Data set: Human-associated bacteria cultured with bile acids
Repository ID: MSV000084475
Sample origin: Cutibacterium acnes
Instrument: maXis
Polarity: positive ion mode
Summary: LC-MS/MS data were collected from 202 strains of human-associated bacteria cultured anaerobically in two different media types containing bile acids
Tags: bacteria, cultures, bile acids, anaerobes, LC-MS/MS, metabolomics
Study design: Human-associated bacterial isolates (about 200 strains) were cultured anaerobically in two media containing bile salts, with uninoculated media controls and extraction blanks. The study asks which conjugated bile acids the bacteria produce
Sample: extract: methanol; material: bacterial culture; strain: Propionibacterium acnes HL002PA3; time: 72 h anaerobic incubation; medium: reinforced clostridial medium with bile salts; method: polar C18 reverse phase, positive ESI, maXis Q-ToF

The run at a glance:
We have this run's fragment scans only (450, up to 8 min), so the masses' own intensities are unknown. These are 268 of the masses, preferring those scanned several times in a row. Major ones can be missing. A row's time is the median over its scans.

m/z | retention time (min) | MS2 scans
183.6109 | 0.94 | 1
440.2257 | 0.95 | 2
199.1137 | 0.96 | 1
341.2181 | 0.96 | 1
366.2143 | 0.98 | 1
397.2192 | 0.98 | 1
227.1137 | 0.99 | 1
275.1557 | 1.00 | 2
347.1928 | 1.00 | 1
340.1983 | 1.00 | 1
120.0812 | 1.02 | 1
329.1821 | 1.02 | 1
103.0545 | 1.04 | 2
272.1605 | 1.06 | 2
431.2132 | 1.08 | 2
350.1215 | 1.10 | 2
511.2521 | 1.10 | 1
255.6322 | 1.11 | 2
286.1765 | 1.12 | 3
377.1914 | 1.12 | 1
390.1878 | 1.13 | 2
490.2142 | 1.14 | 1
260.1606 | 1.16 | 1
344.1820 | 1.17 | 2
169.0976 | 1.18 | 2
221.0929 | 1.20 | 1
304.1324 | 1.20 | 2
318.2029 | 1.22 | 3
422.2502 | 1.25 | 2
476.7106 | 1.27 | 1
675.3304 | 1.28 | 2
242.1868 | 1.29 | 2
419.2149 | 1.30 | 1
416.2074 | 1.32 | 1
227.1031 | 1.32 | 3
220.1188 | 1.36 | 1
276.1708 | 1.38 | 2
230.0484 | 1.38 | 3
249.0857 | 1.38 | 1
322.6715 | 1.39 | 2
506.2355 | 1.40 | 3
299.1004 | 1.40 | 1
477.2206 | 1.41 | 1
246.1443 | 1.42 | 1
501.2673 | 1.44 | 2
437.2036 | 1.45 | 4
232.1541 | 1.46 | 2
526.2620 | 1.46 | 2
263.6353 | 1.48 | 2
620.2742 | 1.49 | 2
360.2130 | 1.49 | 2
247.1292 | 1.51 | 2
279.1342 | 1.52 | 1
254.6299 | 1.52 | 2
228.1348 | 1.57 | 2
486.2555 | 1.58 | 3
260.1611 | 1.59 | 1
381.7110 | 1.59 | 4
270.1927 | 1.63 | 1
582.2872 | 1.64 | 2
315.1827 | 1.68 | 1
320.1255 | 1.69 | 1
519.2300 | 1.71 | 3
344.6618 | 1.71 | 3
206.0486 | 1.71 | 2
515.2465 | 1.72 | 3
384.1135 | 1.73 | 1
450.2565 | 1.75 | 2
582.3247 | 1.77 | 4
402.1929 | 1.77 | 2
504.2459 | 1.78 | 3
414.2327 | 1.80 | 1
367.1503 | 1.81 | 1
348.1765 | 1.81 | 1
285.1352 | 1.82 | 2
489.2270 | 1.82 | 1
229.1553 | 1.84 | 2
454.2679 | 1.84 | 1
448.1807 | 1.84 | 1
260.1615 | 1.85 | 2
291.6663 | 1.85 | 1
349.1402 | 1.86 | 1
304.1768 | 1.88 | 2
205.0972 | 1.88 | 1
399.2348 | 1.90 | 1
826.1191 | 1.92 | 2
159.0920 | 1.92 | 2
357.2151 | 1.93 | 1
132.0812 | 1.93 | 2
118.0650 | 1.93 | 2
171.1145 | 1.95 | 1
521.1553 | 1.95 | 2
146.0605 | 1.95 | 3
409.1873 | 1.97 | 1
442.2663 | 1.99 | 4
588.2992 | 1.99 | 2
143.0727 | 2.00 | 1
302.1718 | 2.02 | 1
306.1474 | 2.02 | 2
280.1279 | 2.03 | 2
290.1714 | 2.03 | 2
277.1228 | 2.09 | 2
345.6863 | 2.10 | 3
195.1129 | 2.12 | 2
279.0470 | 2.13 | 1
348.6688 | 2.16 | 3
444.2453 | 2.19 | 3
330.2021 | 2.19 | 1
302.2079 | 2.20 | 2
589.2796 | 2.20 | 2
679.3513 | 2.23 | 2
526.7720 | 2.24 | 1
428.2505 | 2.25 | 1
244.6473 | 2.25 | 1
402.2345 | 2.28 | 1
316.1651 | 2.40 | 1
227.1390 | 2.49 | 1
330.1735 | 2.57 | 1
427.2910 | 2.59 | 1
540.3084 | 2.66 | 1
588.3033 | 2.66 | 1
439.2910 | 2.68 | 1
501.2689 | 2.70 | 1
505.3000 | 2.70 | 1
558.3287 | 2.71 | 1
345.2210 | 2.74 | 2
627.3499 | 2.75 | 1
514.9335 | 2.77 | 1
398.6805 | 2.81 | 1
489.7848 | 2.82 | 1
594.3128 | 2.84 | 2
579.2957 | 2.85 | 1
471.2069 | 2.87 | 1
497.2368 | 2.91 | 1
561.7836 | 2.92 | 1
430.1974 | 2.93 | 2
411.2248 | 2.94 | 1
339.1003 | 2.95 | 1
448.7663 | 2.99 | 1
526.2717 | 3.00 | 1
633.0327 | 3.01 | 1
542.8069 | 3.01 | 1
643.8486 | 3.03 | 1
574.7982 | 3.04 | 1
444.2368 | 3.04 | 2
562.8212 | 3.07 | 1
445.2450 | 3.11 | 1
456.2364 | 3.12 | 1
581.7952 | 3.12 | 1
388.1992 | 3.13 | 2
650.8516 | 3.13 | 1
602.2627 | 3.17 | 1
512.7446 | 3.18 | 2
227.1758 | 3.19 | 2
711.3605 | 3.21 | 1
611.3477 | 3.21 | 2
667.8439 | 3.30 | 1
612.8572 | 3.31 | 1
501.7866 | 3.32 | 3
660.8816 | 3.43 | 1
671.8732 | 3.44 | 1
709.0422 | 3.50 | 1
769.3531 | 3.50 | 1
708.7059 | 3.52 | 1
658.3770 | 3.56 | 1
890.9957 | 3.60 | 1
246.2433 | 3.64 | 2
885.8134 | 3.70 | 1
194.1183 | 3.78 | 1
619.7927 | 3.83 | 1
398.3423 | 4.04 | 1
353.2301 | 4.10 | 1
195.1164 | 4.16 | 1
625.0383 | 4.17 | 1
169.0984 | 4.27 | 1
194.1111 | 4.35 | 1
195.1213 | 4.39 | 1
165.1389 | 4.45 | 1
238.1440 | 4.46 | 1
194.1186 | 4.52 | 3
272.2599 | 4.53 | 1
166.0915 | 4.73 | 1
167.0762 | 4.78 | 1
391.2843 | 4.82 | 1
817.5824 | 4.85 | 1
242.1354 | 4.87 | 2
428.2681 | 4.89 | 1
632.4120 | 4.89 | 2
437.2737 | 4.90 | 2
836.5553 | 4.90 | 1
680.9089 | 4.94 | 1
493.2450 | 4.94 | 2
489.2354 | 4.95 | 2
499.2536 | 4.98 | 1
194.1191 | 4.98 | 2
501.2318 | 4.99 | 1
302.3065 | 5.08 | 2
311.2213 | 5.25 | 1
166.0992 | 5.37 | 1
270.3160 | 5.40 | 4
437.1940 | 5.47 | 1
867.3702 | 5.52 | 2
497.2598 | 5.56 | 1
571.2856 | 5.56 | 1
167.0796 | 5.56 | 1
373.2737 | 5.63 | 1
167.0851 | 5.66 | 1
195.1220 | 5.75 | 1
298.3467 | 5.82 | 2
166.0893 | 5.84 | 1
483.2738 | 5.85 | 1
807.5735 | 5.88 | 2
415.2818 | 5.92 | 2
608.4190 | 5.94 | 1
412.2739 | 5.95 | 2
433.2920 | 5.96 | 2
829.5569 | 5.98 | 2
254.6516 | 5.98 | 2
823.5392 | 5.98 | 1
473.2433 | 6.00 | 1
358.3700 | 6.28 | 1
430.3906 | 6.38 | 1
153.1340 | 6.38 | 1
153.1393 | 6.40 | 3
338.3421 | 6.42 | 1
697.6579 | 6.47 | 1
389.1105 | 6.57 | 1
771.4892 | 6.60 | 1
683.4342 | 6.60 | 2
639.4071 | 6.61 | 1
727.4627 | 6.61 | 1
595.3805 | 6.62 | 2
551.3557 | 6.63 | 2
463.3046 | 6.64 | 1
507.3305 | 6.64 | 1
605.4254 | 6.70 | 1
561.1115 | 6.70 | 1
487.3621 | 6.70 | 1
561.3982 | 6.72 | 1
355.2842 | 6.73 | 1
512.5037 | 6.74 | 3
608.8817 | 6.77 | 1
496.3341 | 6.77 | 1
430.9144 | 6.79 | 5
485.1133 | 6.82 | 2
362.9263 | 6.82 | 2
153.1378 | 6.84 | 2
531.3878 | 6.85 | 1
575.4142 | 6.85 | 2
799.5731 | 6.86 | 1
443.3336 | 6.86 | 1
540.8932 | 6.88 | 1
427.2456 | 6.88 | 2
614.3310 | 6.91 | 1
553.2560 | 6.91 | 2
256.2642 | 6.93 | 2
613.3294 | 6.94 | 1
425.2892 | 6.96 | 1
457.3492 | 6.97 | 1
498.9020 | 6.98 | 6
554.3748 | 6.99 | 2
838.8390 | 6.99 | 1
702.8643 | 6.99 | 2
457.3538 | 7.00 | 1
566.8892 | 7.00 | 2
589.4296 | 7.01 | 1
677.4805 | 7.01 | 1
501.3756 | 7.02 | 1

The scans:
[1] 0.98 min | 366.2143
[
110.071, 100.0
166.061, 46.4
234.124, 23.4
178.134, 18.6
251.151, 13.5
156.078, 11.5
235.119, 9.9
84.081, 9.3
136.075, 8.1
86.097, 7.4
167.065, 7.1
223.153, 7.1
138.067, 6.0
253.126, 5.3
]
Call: [M+H]+ of C17H27N5O4; a weak lead is CCC(C)C(N)C(=O)NC(Cc1cnc[nH]1)C(=O)N1CCCC1C(=O)O or something close to it. Confidence 0.52.
Peak assignments: 84.081 C5H10N+ | 86.097 C5H12N+ | 110.071 C5H8N3+ | 136.075 C8H10NO+ | 138.067 C6H8N3O+ | 166.061 C7H8N3O2+ | 178.134 C10H16N3+ | 234.124 C12H16N3O2+ | 235.119 C11H15N4O2+ | 251.151 C12H19N4O2+

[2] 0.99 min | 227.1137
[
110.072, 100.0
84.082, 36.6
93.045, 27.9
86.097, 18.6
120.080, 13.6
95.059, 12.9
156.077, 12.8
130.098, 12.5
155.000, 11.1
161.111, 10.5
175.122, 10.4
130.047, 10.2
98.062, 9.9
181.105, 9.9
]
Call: [M+H]+ of C9H14N4O3; a weak lead is Carnosine, NCCC(=O)NC(Cc1cnc[nH]1)C(=O)O or something close to it. Confidence 0.56. Likely class: Carboxylic acids and derivatives.
Chance of each structure for C9H14N4O3 [M+H]+: Carnosine, NCCC(=O)NC(Cc1cnc[nH]1)C(=O)O, p=23% | NCCC(=O)NC(Cc1ncc[nH]1)C(=O)O, p=22% | Alanylhistidine, CC(N)C(=O)NC(Cc1cnc[nH]1)C(=O)O, p=9% | not listed, p=46%
Peak assignments: 93.045 C5H5N2+ | 110.072 C5H8N3+ | 120.080 C8H10N+ | 156.077 C6H10N3O2+

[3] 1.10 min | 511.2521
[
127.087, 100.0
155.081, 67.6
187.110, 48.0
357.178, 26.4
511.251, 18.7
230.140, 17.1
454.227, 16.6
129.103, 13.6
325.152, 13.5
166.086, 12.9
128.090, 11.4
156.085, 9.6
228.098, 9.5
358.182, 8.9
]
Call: [M+H]+ of C22H34N6O8; a weak lead is CC(NC(=O)C1CCCN1C(=O)CNC(=O)C1CC(O)CN1C(=O)C1CCCN1C(=O)CN)C(=O)O or something close to it. Confidence 0.51. Likely class: Polypeptides.
Chance of each structure for C22H34N6O8 [M+H]+: CC(NC(=O)C1CCCN1C(=O)CNC(=O)C1CC(O)CN1C(=O)C1CCCN1C(=O)CN)C(=O)O, p=44% | not listed, p=56%
Peak assignments: 127.087 C6H11N2O+ | 129.103 C6H13N2O+ | 155.081 C7H11N2O2+ | 166.086 C9H12NO2+ | 187.110 C11H13N3+• | 228.098 C9H14N3O4+ | 454.227 C20H32N5O7+ | 511.251 precursor

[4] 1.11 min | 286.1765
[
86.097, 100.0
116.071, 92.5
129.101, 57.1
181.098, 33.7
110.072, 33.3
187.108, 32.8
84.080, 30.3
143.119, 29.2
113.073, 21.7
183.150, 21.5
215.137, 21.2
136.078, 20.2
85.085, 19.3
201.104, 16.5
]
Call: C13H24N3O4+; most likely C13H23N3O4 as [M+H]+. No structure assigned. Confidence 0.86.
Chance of each structure for C13H23N3O4 [M+H]+: CC(C)CC(N)C(=O)NCC(=O)N1CCCC1C(=O)O, p=32% | Gly-Leu-Pro, CC(C)CC(NC(=O)CN)C(=O)N1CCCC1C(=O)O, p=15% | Ile-Gly-Pro, CCC(C)C(N)C(=O)NCC(=O)N1CCCC1C(=O)O, p=9% | Gly-Ile-Pro, CCC(C)C(NC(=O)CN)C(=O)N1CCCC1C(=O)O, p=7% | not listed, p=37%
Peak assignments: 84.080 C5H10N+ | 86.097 C5H12N+ | 110.072 C5H8N3+ | 116.071 C5H10NO2+ | 183.150 C10H19N2O+ | 187.108 C8H15N2O3+

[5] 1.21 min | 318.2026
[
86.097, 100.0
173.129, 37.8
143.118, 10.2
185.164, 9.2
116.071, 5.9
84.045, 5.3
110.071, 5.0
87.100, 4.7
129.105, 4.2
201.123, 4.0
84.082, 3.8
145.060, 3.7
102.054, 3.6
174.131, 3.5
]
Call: C14H28N3O5+; most likely C14H27N3O5 as [M+H]+. No structure assigned. Confidence 0.87.
Chance of each structure for C14H27N3O5 [M+H]+: Val-Leu-Ser, CC(C)CC(NC(=O)C(N)C(C)C)C(=O)NC(CO)C(=O)O, p=7% | Leu-Ser-Val, CC(C)CC(N)C(=O)NC(CO)C(=O)NC(C(=O)O)C(C)C, p=4% | Ser-Leu-Val, CC(C)CC(NC(=O)C(N)CO)C(=O)NC(C(=O)O)C(C)C, p=4% | Val-Ile-Ser, CCC(C)C(NC(=O)C(N)C(C)C)C(=O)NC(CO)C(=O)O, p=3% | not listed, p=82%
Peak assignments: 84.045 C4H6NO+ | 86.097 C5H12N+ | 110.071 C5H8N3+ | 116.071 C5H10NO2+ | 143.118 C7H15N2O+ | 173.129 C8H17N2O2+

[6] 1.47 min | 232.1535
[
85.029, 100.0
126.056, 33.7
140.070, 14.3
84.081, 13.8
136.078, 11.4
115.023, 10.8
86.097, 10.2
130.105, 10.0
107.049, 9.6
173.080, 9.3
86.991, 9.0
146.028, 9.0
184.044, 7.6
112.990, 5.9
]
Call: acylcarnitine; CAR 4:0; C11H21NO4; [M+H]+.
Peak assignments: 84.081 C5H10N+ | 85.029 C4H5O2+ | 86.097 C5H12N+ | 107.049 C7H7O+ | 173.080 C8H13O4+

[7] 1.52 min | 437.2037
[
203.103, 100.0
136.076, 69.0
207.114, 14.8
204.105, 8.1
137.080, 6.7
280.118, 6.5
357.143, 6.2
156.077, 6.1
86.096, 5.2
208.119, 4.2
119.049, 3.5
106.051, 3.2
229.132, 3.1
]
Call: C20H29N4O7+; most likely C20H28N4O7 as [M+H]+. No structure assigned. Confidence 0.90.
Chance of each structure for C20H28N4O7 [M+H]+: CC(N)C(=O)NC(Cc1ccc(O)cc1)C(=O)N1CCCC1C(=O)NC(CO)C(=O)O (in silico), p=21% | not listed, p=79%
Peak assignments: 86.096 C5H12N+ | 136.076 C8H10NO+ | 156.077 C6H10N3O2+ | 203.103 C8H15N2O4+ | 207.114 C11H15N2O2+ | 280.118 C14H18NO5+ | 357.143 C19H21N2O5+

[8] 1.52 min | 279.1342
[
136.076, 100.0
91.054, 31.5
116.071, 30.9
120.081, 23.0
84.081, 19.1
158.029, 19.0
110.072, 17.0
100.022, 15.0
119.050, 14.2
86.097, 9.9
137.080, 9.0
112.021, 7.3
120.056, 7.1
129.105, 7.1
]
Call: [M+H]+ of C14H18N2O4: tyrosyl-proline, NC(Cc1ccc(O)cc1)C(=O)N1CCCC1C(=O)O, or an isomer much like it. Confidence 0.90. Likely class: Carboxylic acids and derivatives.
Peak assignments: 84.081 C5H10N+ | 86.097 C5H12N+ | 91.054 C7H7+ | 116.071 C5H10NO2+ | 119.050 C8H7O+ | 120.081 C8H10N+ | 136.076 C8H10NO+

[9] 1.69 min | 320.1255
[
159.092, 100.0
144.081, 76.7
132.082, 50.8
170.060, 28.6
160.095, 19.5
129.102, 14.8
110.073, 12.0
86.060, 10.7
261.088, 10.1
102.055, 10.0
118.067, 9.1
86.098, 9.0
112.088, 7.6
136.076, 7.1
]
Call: [M+H]+ of C15H17N3O5; a weak lead is Tryptophyl-Aspartate, NC(Cc1c[nH]c2ccccc12)C(=O)NC(CC(=O)O)C(=O)O or something close to it. Confidence 0.70. Likely class: Carboxylic acids and derivatives.
Peak assignments: 86.060 C4H8NO+ | 102.055 C4H8NO2+ | 129.102 C6H13N2O+ | 136.076 C8H10NO+ | 144.081 C10H10N+ | 159.092 C10H11N2+ | 170.060 C11H8NO+ | 261.088 C13H13N2O4+

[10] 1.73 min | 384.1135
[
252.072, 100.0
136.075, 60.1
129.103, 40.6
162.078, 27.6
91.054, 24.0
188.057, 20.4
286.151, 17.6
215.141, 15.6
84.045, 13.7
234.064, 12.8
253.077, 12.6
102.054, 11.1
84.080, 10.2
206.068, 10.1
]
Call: Likely S-N6-succinyladenosine, O=C(O)CC(Nc1ncnc2c1ncn2C1OC(CO)C(O)C1O)C(=O)O (C14H17N5O8, [M+H]+). Confidence 0.78.
Chance of each structure for C14H17N5O8 [M+H]+: S-N6-succinyladenosine, O=C(O)CC(Nc1ncnc2c1ncn2C1OC(CO)C(O)C1O)C(=O)O, p=78% | not listed, p=22%
Peak assignments: 84.045 C4H6NO+ | 84.080 C5H10N+ | 91.054 C7H7+ | 102.054 C4H8NO2+ | 129.103 C6H13N2O+ | 136.075 C8H10NO+ | 162.078 C7H8N5+ | 188.057 C8H6N5O+ | 206.068 C8H8N5O2+ | 234.064 C11H10N2O4+• | 252.072 C9H10N5O4+ from *n1cnc2c(NC(CC(=O)O)C(=O)O)ncnc21

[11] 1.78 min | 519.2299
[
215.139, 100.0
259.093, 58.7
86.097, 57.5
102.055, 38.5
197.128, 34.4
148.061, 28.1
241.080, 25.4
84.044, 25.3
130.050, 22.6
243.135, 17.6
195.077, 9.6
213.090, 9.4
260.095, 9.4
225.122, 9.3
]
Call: C21H35N4O11+; most likely C21H34N4O11 as [M+H]+. No structure assigned. Confidence 0.97. Likely class: Polypeptides.
Chance of each structure for C21H34N4O11 [M+H]+: CC(C)CC(NC(=O)C(N)CCC(=O)O)C(=O)NC(CCC(=O)O)C(=O)NC(CCC(=O)O)C(=O)O (in silico), p=15% | not listed, p=85%
Peak assignments: 84.044 C4H6NO+ | 86.097 C5H12N+ | 102.055 C4H8NO2+ | 130.050 C5H8NO3+ | 148.061 C5H10NO4+ | 195.077 C9H11N2O3+ | 197.128 C10H17N2O2+ | 215.139 C10H19N2O3+ | 225.122 C11H17N2O3+ | 243.135 C11H19N2O4+ | 259.093 C10H15N2O6+

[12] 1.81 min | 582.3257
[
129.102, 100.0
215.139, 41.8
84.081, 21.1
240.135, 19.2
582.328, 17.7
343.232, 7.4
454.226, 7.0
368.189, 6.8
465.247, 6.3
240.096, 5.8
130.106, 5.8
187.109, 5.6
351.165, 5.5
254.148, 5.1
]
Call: C26H44N7O8+; most likely C26H43N7O8 as [M+H]+. No structure assigned. Confidence 0.96. Likely class: Polypeptides.
Peak assignments: 84.081 C5H10N+ | 129.102 C6H13N2O+ | 187.109 C8H15N2O3+ | 215.139 C10H19N2O3+ | 351.165 C16H23N4O5+ | 368.189 C11H26N7O7+ | 582.328 precursor

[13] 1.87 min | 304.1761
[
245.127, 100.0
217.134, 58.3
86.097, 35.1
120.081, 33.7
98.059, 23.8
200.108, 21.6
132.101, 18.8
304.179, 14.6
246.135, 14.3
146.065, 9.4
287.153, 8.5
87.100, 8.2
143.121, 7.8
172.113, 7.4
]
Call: Likely N=C(N)NCCCC1NC(=O)C(Cc2ccccc2)NC1=O or a close isomer (C15H21N5O2, [M+H]+). Confidence 0.75. Likely class: Carboxylic acids and derivatives.
Peak assignments: 86.097 C5H12N+ | 98.059 C5H8NO+ | 120.081 C8H10N+ | 200.108 C13H14NO+ | 217.134 C13H17N2O+ | 246.135 C12H16N5O+ | 304.179 precursor

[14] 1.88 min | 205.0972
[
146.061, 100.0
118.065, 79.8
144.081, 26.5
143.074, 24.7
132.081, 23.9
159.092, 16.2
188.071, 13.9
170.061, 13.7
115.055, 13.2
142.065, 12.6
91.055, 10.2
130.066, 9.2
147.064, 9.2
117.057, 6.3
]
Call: Level 2: Tryptophan | C11H12N2O2 | [M+H]+ | NC(Cc1c[nH]c2ccccc12)C(=O)O. Belongs to Organoheterocyclic compounds > Indoles and derivatives.
Peak assignments: 115.055 C9H7+ | 118.065 C8H8N+ from *c1c[nH]c2ccccc12 | 132.081 C9H10N+ from *Cc1c[nH]c2ccccc12 | 142.065 C10H8N+ | 143.074 C10H9N+• | 144.081 C10H10N+ | 146.061 C9H8NO+ | 159.092 C10H11N2+ tryptophan immonium | 188.071 C11H10NO2+

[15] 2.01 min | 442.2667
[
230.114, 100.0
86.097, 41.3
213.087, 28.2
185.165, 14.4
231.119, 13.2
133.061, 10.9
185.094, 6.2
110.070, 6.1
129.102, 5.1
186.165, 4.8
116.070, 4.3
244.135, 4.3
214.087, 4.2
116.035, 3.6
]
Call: C20H36N5O6+; most likely C20H35N5O6 as [M+H]+. No structure assigned. Confidence 0.95.
Chance of each structure for C20H35N5O6 [M+H]+: CC(C)CC(N)C(=O)NC(C(=O)N1CCCC1C(=O)NC(CC(N)=O)C(=O)O)C(C)C (in silico), p=9% | CCC(C)C(N)C(=O)NC(C(=O)N1CCCC1C(=O)NC(CC(N)=O)C(=O)O)C(C)C (in silico), p=6% | not listed, p=85%
Peak assignments: 86.097 C5H12N+ | 116.070 C5H10NO2+ | 129.102 C6H13N2O+ | 133.061 C4H9N2O3+ | 185.165 C10H21N2O+ | 213.087 C9H13N2O4+ | 230.114 C9H16N3O4+

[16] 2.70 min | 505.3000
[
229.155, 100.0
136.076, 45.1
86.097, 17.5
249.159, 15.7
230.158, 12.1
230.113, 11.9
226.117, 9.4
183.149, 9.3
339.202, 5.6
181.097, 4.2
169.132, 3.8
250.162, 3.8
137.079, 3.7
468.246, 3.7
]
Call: [M+H]+ of C26H40N4O6; a weak lead is CCC(C)C(NC(=O)C1CCCN1C(=O)C(NC(=O)C(N)Cc1ccc(O)cc1)C(C)CC)C(=O)O or something close to it. Confidence 0.52.
Chance of each structure for C26H40N4O6 [M+H]+: CCC(C)C(NC(=O)C1CCCN1C(=O)C(NC(=O)C(N)Cc1ccc(O)cc1)C(C)CC)C(=O)O, p=38% | CCC(C)C(NC(=O)C1CCCN1C(=O)C(CC(C)C)NC(=O)C(N)Cc1ccc(O)cc1)C(=O)O (in silico), p=3% | CCC(C)C(NC(=O)C(N)Cc1ccc(O)cc1)C(=O)N1CCCC1C(=O)NC(CC(C)C)C(=O)O (in silico), p=3% | not listed, p=56%
Peak assignments: 86.097 C5H12N+ | 136.076 C8H10NO+ | 181.097 C9H13N2O2+ | 183.149 C10H19N2O+ | 229.155 C11H21N2O3+ | 230.113 C9H16N3O4+ | 249.159 C14H21N2O2+ | 339.202 C16H27N4O4+

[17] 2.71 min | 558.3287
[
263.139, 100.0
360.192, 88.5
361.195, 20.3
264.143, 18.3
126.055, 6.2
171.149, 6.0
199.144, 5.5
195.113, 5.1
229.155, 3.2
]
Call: Likely CC(C)C(N)C(=O)NC(C(=O)N1CCCC1C(=O)N1CCCC1C(=O)NC(Cc1ccccc1)C(=O)O)C(C)C or a close isomer (C29H43N5O6, [M+H]+). Confidence 0.78. Likely class: Polypeptides.
Peak assignments: 126.055 C6H8NO2+ | 171.149 C9H19N2O+ | 195.113 C10H15N2O2+ | 199.144 C10H19N2O2+ | 263.139 C14H19N2O3+ | 360.192 C19H26N3O4+

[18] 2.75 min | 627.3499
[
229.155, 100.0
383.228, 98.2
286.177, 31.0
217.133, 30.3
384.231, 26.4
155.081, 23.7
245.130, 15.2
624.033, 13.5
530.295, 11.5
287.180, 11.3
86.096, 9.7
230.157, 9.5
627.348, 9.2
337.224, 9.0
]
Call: [M+H]+ of C32H46N6O7; a weak lead is Isoleucine, L-prolyl-phenylalanyl-prolylglycyl-prolyl-, CCC(C)C(NC(=O)C1CCCN1C(=O)CNC(=O)C1CCCN1C(=O)C(Cc1ccccc1)NC(=O)C1CCCN1)C(=O)O or something close to it. Confidence 0.70. Likely class: Polypeptides.
Peak assignments: 86.096 C5H12N+ | 155.081 C7H11N2O2+ | 217.133 C13H17N2O+ | 229.155 C11H21N2O3+ | 286.177 C13H24N3O4+ | 383.228 C18H31N4O5+ | 530.295 C27H40N5O6+ | 627.348 precursor

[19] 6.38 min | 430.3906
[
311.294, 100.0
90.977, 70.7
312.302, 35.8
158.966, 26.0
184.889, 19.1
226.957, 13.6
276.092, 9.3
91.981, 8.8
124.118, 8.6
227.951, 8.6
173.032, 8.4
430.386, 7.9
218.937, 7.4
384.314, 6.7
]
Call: [M]+ of C25H52NO4; a weak lead is bis(2-hydroxyethyl)-methyl-(2-octadecanoyloxyethyl)azanium, CCCCCCCCCCCCCCCCCC(=O)OCC[N+](C)(CCO)CCO or something close to it. This scan alone may not settle the call. Confidence 0.52.
Peak assignments: 311.294 C20H39O2+ | 430.386 precursor

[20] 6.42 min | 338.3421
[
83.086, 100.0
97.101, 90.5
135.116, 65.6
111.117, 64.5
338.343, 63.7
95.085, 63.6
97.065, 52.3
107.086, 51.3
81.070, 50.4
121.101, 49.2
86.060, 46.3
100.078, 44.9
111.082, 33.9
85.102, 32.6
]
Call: A weak lead: FA 22:1 amide, C22H43NO, [M+H]+. Confidence 0.55.
Peak assignments: 81.070 C6H9+ | 83.086 C6H11+ | 86.060 C4H8NO+ | 95.085 C7H11+ | 97.065 C6H9O+ | 97.101 C7H13+ | 107.086 C8H11+ | 111.117 C8H15+ | 121.101 C9H13+ | 135.116 C10H15+ | 338.343 precursor

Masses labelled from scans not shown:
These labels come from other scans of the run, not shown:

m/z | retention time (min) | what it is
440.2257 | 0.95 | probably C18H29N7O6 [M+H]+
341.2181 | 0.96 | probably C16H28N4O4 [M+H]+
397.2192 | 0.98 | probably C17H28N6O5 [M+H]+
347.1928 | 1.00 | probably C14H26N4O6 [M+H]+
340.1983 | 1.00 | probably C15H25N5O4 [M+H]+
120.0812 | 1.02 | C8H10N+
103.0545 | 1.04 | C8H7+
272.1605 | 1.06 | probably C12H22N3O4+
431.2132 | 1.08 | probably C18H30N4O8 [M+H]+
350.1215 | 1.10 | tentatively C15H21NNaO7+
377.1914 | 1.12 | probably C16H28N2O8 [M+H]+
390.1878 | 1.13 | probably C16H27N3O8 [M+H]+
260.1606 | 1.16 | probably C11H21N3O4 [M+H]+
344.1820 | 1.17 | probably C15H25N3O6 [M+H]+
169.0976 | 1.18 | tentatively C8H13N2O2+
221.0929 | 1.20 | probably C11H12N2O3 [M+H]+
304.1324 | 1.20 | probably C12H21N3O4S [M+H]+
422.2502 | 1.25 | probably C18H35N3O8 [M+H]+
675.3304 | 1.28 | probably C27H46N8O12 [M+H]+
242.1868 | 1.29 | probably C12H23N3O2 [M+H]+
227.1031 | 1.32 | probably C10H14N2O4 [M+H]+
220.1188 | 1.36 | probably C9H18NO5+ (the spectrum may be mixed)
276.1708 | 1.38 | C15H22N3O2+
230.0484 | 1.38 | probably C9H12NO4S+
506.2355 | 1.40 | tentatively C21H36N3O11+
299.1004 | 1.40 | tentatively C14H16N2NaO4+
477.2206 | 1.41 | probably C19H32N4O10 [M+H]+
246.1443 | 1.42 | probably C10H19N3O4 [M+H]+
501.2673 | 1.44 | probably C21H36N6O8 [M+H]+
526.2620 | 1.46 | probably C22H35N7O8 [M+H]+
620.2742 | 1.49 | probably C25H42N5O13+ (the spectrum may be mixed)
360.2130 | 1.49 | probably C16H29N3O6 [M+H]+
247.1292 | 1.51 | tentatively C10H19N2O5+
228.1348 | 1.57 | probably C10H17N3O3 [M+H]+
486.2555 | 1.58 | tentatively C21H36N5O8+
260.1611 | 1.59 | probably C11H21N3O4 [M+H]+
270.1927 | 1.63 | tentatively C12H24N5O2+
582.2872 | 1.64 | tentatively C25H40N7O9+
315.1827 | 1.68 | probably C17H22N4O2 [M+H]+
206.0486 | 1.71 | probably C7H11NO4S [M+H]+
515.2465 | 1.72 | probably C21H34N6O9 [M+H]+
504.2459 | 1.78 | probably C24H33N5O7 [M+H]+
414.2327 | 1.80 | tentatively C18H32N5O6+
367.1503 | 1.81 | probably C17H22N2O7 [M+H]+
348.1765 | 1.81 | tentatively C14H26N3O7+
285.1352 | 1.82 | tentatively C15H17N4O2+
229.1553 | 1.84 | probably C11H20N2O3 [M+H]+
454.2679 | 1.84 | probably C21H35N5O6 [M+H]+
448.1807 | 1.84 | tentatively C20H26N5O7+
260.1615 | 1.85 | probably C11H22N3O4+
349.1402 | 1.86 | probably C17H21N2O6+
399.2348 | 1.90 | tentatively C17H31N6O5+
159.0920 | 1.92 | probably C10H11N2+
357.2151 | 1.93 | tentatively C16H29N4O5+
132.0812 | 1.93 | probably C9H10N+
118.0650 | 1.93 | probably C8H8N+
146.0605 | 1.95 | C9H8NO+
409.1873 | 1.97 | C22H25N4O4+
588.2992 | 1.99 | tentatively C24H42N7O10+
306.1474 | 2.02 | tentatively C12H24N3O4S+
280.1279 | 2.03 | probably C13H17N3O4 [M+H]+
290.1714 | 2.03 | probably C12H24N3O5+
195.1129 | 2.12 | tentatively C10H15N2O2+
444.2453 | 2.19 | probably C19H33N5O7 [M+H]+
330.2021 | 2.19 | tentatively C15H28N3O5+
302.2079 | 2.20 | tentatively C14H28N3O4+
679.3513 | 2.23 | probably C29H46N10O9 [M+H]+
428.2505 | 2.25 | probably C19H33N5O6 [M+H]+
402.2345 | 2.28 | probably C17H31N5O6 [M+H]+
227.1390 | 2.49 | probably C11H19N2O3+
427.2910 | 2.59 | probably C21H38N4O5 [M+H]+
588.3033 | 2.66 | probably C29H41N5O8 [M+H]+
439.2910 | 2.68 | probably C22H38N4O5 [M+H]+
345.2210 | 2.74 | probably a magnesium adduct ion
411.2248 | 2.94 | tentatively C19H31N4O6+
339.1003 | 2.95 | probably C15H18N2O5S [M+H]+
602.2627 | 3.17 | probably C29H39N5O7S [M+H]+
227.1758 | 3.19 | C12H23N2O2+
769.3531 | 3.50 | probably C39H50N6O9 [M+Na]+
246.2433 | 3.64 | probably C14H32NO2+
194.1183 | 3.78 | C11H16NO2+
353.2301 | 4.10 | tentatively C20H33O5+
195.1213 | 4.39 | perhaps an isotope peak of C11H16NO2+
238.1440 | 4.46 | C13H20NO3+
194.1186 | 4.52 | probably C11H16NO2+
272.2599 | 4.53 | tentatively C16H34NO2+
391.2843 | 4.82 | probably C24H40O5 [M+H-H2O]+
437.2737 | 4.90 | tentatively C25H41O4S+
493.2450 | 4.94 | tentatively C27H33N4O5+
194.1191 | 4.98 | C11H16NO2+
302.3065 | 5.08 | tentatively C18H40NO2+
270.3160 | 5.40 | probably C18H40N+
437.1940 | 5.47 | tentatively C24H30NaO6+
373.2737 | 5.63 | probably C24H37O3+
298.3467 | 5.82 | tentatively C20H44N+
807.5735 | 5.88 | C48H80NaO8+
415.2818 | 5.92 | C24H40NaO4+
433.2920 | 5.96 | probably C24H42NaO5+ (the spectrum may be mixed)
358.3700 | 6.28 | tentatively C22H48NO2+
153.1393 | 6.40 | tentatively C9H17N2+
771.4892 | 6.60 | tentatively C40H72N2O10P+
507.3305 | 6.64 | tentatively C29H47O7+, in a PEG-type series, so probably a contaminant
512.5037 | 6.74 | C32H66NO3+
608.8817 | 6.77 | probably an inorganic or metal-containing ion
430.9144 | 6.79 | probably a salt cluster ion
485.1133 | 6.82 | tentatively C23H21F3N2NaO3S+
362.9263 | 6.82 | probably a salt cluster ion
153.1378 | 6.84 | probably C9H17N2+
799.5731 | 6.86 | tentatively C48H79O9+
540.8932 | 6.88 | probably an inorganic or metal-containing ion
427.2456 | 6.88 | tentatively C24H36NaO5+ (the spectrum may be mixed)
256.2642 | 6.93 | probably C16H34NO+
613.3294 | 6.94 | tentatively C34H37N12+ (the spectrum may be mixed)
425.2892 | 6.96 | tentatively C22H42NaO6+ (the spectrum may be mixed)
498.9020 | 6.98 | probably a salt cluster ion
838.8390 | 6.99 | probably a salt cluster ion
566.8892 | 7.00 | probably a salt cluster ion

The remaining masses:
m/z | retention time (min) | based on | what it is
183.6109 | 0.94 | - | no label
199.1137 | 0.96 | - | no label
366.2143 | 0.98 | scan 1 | tentatively CCC(C)C(N)C(=O)NC(Cc1cnc[nH]1)C(=O)N1CCCC1C(=O)O or an isomer, C17H27N5O4 [M+H]+
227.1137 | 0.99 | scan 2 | tentatively Carnosine or an isomer, C9H14N4O3 [M+H]+
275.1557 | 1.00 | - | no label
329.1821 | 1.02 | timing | probably [M+H-H2O]+ of the molecule that gives 347.1928 (C14H26N4O6)
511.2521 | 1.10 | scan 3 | tentatively CC(NC(=O)C1CCCN1C(=O)CNC(=O)C1CC(O)CN1C(=O)C1CCCN1C(=O)CN)C(=O)O or an isomer, C22H34N6O8 [M+H]+
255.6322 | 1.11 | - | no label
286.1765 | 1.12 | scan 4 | probably C13H23N3O4 [M+H]+
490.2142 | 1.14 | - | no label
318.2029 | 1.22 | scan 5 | probably C14H27N3O5 [M+H]+
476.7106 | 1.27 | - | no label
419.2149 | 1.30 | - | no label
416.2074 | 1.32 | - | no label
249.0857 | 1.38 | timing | probably [M+Na]+ of the molecule that gives 227.1031 (C10H14N2O4)
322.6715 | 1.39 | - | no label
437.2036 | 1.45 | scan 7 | probably C20H28N4O7 [M+H]+
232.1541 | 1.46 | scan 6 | CAR 4:0, C11H21NO4 [M+H]+
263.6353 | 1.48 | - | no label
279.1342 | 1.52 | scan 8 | tyrosyl-proline or an isomer, C14H18N2O4 [M+H]+
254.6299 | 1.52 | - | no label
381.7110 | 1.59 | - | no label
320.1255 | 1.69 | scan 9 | tentatively Tryptophyl-Aspartate or an isomer, C15H17N3O5 [M+H]+
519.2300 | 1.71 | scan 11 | probably C21H34N4O11 [M+H]+
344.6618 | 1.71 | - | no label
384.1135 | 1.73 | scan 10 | likely S-N6-succinyladenosine, C14H17N5O8 [M+H]+
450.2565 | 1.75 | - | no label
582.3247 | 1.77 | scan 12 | probably C26H43N7O8 [M+H]+
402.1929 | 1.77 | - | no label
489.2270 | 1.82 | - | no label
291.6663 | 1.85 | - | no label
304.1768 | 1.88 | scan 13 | likely N=C(N)NCCCC1NC(=O)C(Cc2ccccc2)NC1=O or an isomer, C15H21N5O2 [M+H]+
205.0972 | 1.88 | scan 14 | putatively Tryptophan, C11H12N2O2 [M+H]+
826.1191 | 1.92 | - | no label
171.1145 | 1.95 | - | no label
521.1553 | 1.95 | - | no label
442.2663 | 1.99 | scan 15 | probably C20H35N5O6 [M+H]+
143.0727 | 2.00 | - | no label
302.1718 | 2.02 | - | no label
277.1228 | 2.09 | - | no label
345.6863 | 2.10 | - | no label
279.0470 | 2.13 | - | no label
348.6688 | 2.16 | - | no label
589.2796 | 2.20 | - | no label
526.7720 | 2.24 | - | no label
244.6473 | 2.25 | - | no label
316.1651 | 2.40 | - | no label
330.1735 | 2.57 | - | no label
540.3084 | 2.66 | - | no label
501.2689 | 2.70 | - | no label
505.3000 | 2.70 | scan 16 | tentatively CCC(C)C(NC(=O)C1CCCN1C(=O)C(NC(=O)C(N)Cc1ccc(O)cc1)C(C)CC)C(=O)O or an isomer, C26H40N4O6 [M+H]+
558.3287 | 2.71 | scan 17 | likely CC(C)C(N)C(=O)NC(C(=O)N1CCCC1C(=O)N1CCCC1C(=O)NC(Cc1ccccc1)C(=O)O)C(C)C or an isomer, C29H43N5O6 [M+H]+
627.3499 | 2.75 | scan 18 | tentatively Isoleucine, L-prolyl-phenylalanyl-prolylglycyl-prolyl- or an isomer, C32H46N6O7 [M+H]+
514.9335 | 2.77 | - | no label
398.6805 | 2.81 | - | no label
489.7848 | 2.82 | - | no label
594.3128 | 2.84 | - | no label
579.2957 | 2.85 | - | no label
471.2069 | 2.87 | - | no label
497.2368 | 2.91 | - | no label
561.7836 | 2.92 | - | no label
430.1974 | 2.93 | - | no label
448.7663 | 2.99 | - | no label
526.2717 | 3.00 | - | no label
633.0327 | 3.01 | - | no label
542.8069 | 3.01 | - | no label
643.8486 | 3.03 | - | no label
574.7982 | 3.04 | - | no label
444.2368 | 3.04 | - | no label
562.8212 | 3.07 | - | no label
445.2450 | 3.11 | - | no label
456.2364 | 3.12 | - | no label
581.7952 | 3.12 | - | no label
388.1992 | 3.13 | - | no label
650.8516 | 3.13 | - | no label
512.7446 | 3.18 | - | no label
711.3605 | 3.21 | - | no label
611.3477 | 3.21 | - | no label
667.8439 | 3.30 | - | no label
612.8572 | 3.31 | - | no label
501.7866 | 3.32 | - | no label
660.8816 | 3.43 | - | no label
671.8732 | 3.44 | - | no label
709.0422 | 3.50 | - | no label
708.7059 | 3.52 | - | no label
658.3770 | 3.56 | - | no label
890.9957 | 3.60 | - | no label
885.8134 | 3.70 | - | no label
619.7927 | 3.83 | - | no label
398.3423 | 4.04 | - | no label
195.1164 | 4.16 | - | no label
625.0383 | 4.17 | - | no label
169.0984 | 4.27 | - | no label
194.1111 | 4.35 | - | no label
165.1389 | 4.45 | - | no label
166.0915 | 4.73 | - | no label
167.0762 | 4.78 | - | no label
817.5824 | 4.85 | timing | probably [2M+H]+ of the molecule that gives 391.2843 (C24H40O5)
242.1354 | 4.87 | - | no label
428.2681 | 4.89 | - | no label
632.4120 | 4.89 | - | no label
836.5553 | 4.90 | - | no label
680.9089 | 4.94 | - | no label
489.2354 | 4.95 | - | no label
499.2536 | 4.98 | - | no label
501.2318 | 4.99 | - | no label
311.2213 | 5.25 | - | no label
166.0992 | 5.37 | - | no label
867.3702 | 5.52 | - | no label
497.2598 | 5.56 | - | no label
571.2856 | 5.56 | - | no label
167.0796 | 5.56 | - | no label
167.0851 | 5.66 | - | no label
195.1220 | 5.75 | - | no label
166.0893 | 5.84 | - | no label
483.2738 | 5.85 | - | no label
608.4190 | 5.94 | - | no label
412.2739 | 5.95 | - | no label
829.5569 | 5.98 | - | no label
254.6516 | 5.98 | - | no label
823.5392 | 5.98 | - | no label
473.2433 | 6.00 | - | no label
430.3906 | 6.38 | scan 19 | tentatively bis(2-hydroxyethyl)-methyl-(2-octadecanoyloxyethyl)azanium or an isomer, C25H52NO4 [M]+, usually a lab contaminant
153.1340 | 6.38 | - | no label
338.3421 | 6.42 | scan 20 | tentatively FA 22:1 amide, C22H43NO [M+H]+, usually a lab contaminant
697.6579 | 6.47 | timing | probably [2M+Na]+ of the molecule that gives 338.3421 (tentatively FA 22:1 amide), usually a lab contaminant
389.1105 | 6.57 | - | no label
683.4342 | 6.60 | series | likely a PEG-type polymer or detergent, one of a series 44.026 Da apart in neutral mass
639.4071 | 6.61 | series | likely a PEG-type polymer or detergent, one of a series 44.026 Da apart in neutral mass
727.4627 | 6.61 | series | likely a PEG-type polymer or detergent, one of a series 44.026 Da apart in neutral mass
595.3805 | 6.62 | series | likely a PEG-type polymer or detergent, one of a series 44.026 Da apart in neutral mass
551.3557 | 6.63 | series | likely a PEG-type polymer or detergent, one of a series 44.026 Da apart in neutral mass
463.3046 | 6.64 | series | likely a PEG-type polymer or detergent, one of a series 44.026 Da apart in neutral mass
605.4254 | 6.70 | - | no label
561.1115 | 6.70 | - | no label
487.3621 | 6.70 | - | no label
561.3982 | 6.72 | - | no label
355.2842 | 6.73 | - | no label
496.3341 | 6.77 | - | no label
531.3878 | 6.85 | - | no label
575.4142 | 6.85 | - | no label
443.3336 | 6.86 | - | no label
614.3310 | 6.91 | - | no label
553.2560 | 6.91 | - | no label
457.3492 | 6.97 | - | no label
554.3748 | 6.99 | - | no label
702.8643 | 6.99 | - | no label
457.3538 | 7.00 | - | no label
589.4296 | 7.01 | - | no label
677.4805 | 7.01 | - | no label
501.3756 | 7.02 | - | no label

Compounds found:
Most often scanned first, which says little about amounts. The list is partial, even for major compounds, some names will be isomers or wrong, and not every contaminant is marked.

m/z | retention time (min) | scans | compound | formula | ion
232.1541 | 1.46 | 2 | CAR 4:0 | C11H21NO4 | [M+H]+
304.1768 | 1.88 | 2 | likely N=C(N)NCCCC1NC(=O)C(Cc2ccccc2)NC1=O or an isomer | C15H21N5O2 | [M+H]+
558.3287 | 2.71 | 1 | likely CC(C)C(N)C(=O)NC(C(=O)N1CCCC1C(=O)N1CCCC1C(=O)NC(Cc1ccccc1)C(=O)O)C(C)C or an isomer | C29H43N5O6 | [M+H]+
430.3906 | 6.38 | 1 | tentatively bis(2-hydroxyethyl)-methyl-(2-octadecanoyloxyethyl)azanium or an isomer, usually a lab contaminant | C25H52NO4 | [M]+
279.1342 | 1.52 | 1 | tyrosyl-proline or an isomer | C14H18N2O4 | [M+H]+
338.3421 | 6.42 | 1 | tentatively FA 22:1 amide, usually a lab contaminant | C22H43NO | [M+H]+
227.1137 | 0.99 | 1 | tentatively Carnosine or an isomer | C9H14N4O3 | [M+H]+
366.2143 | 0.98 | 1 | tentatively CCC(C)C(N)C(=O)NC(Cc1cnc[nH]1)C(=O)N1CCCC1C(=O)O or an isomer | C17H27N5O4 | [M+H]+
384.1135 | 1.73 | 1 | likely S-N6-succinyladenosine | C14H17N5O8 | [M+H]+
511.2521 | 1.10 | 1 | tentatively CC(NC(=O)C1CCCN1C(=O)CNC(=O)C1CC(O)CN1C(=O)C1CCCN1C(=O)CN)C(=O)O or an isomer | C22H34N6O8 | [M+H]+
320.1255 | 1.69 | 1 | tentatively Tryptophyl-Aspartate or an isomer | C15H17N3O5 | [M+H]+
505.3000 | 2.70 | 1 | tentatively CCC(C)C(NC(=O)C1CCCN1C(=O)C(NC(=O)C(N)Cc1ccc(O)cc1)C(C)CC)C(=O)O or an isomer | C26H40N4O6 | [M+H]+
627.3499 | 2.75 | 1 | tentatively Isoleucine, L-prolyl-phenylalanyl-prolylglycyl-prolyl- or an isomer | C32H46N6O7 | [M+H]+
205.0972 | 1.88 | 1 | putatively Tryptophan | C11H12N2O2 | [M+H]+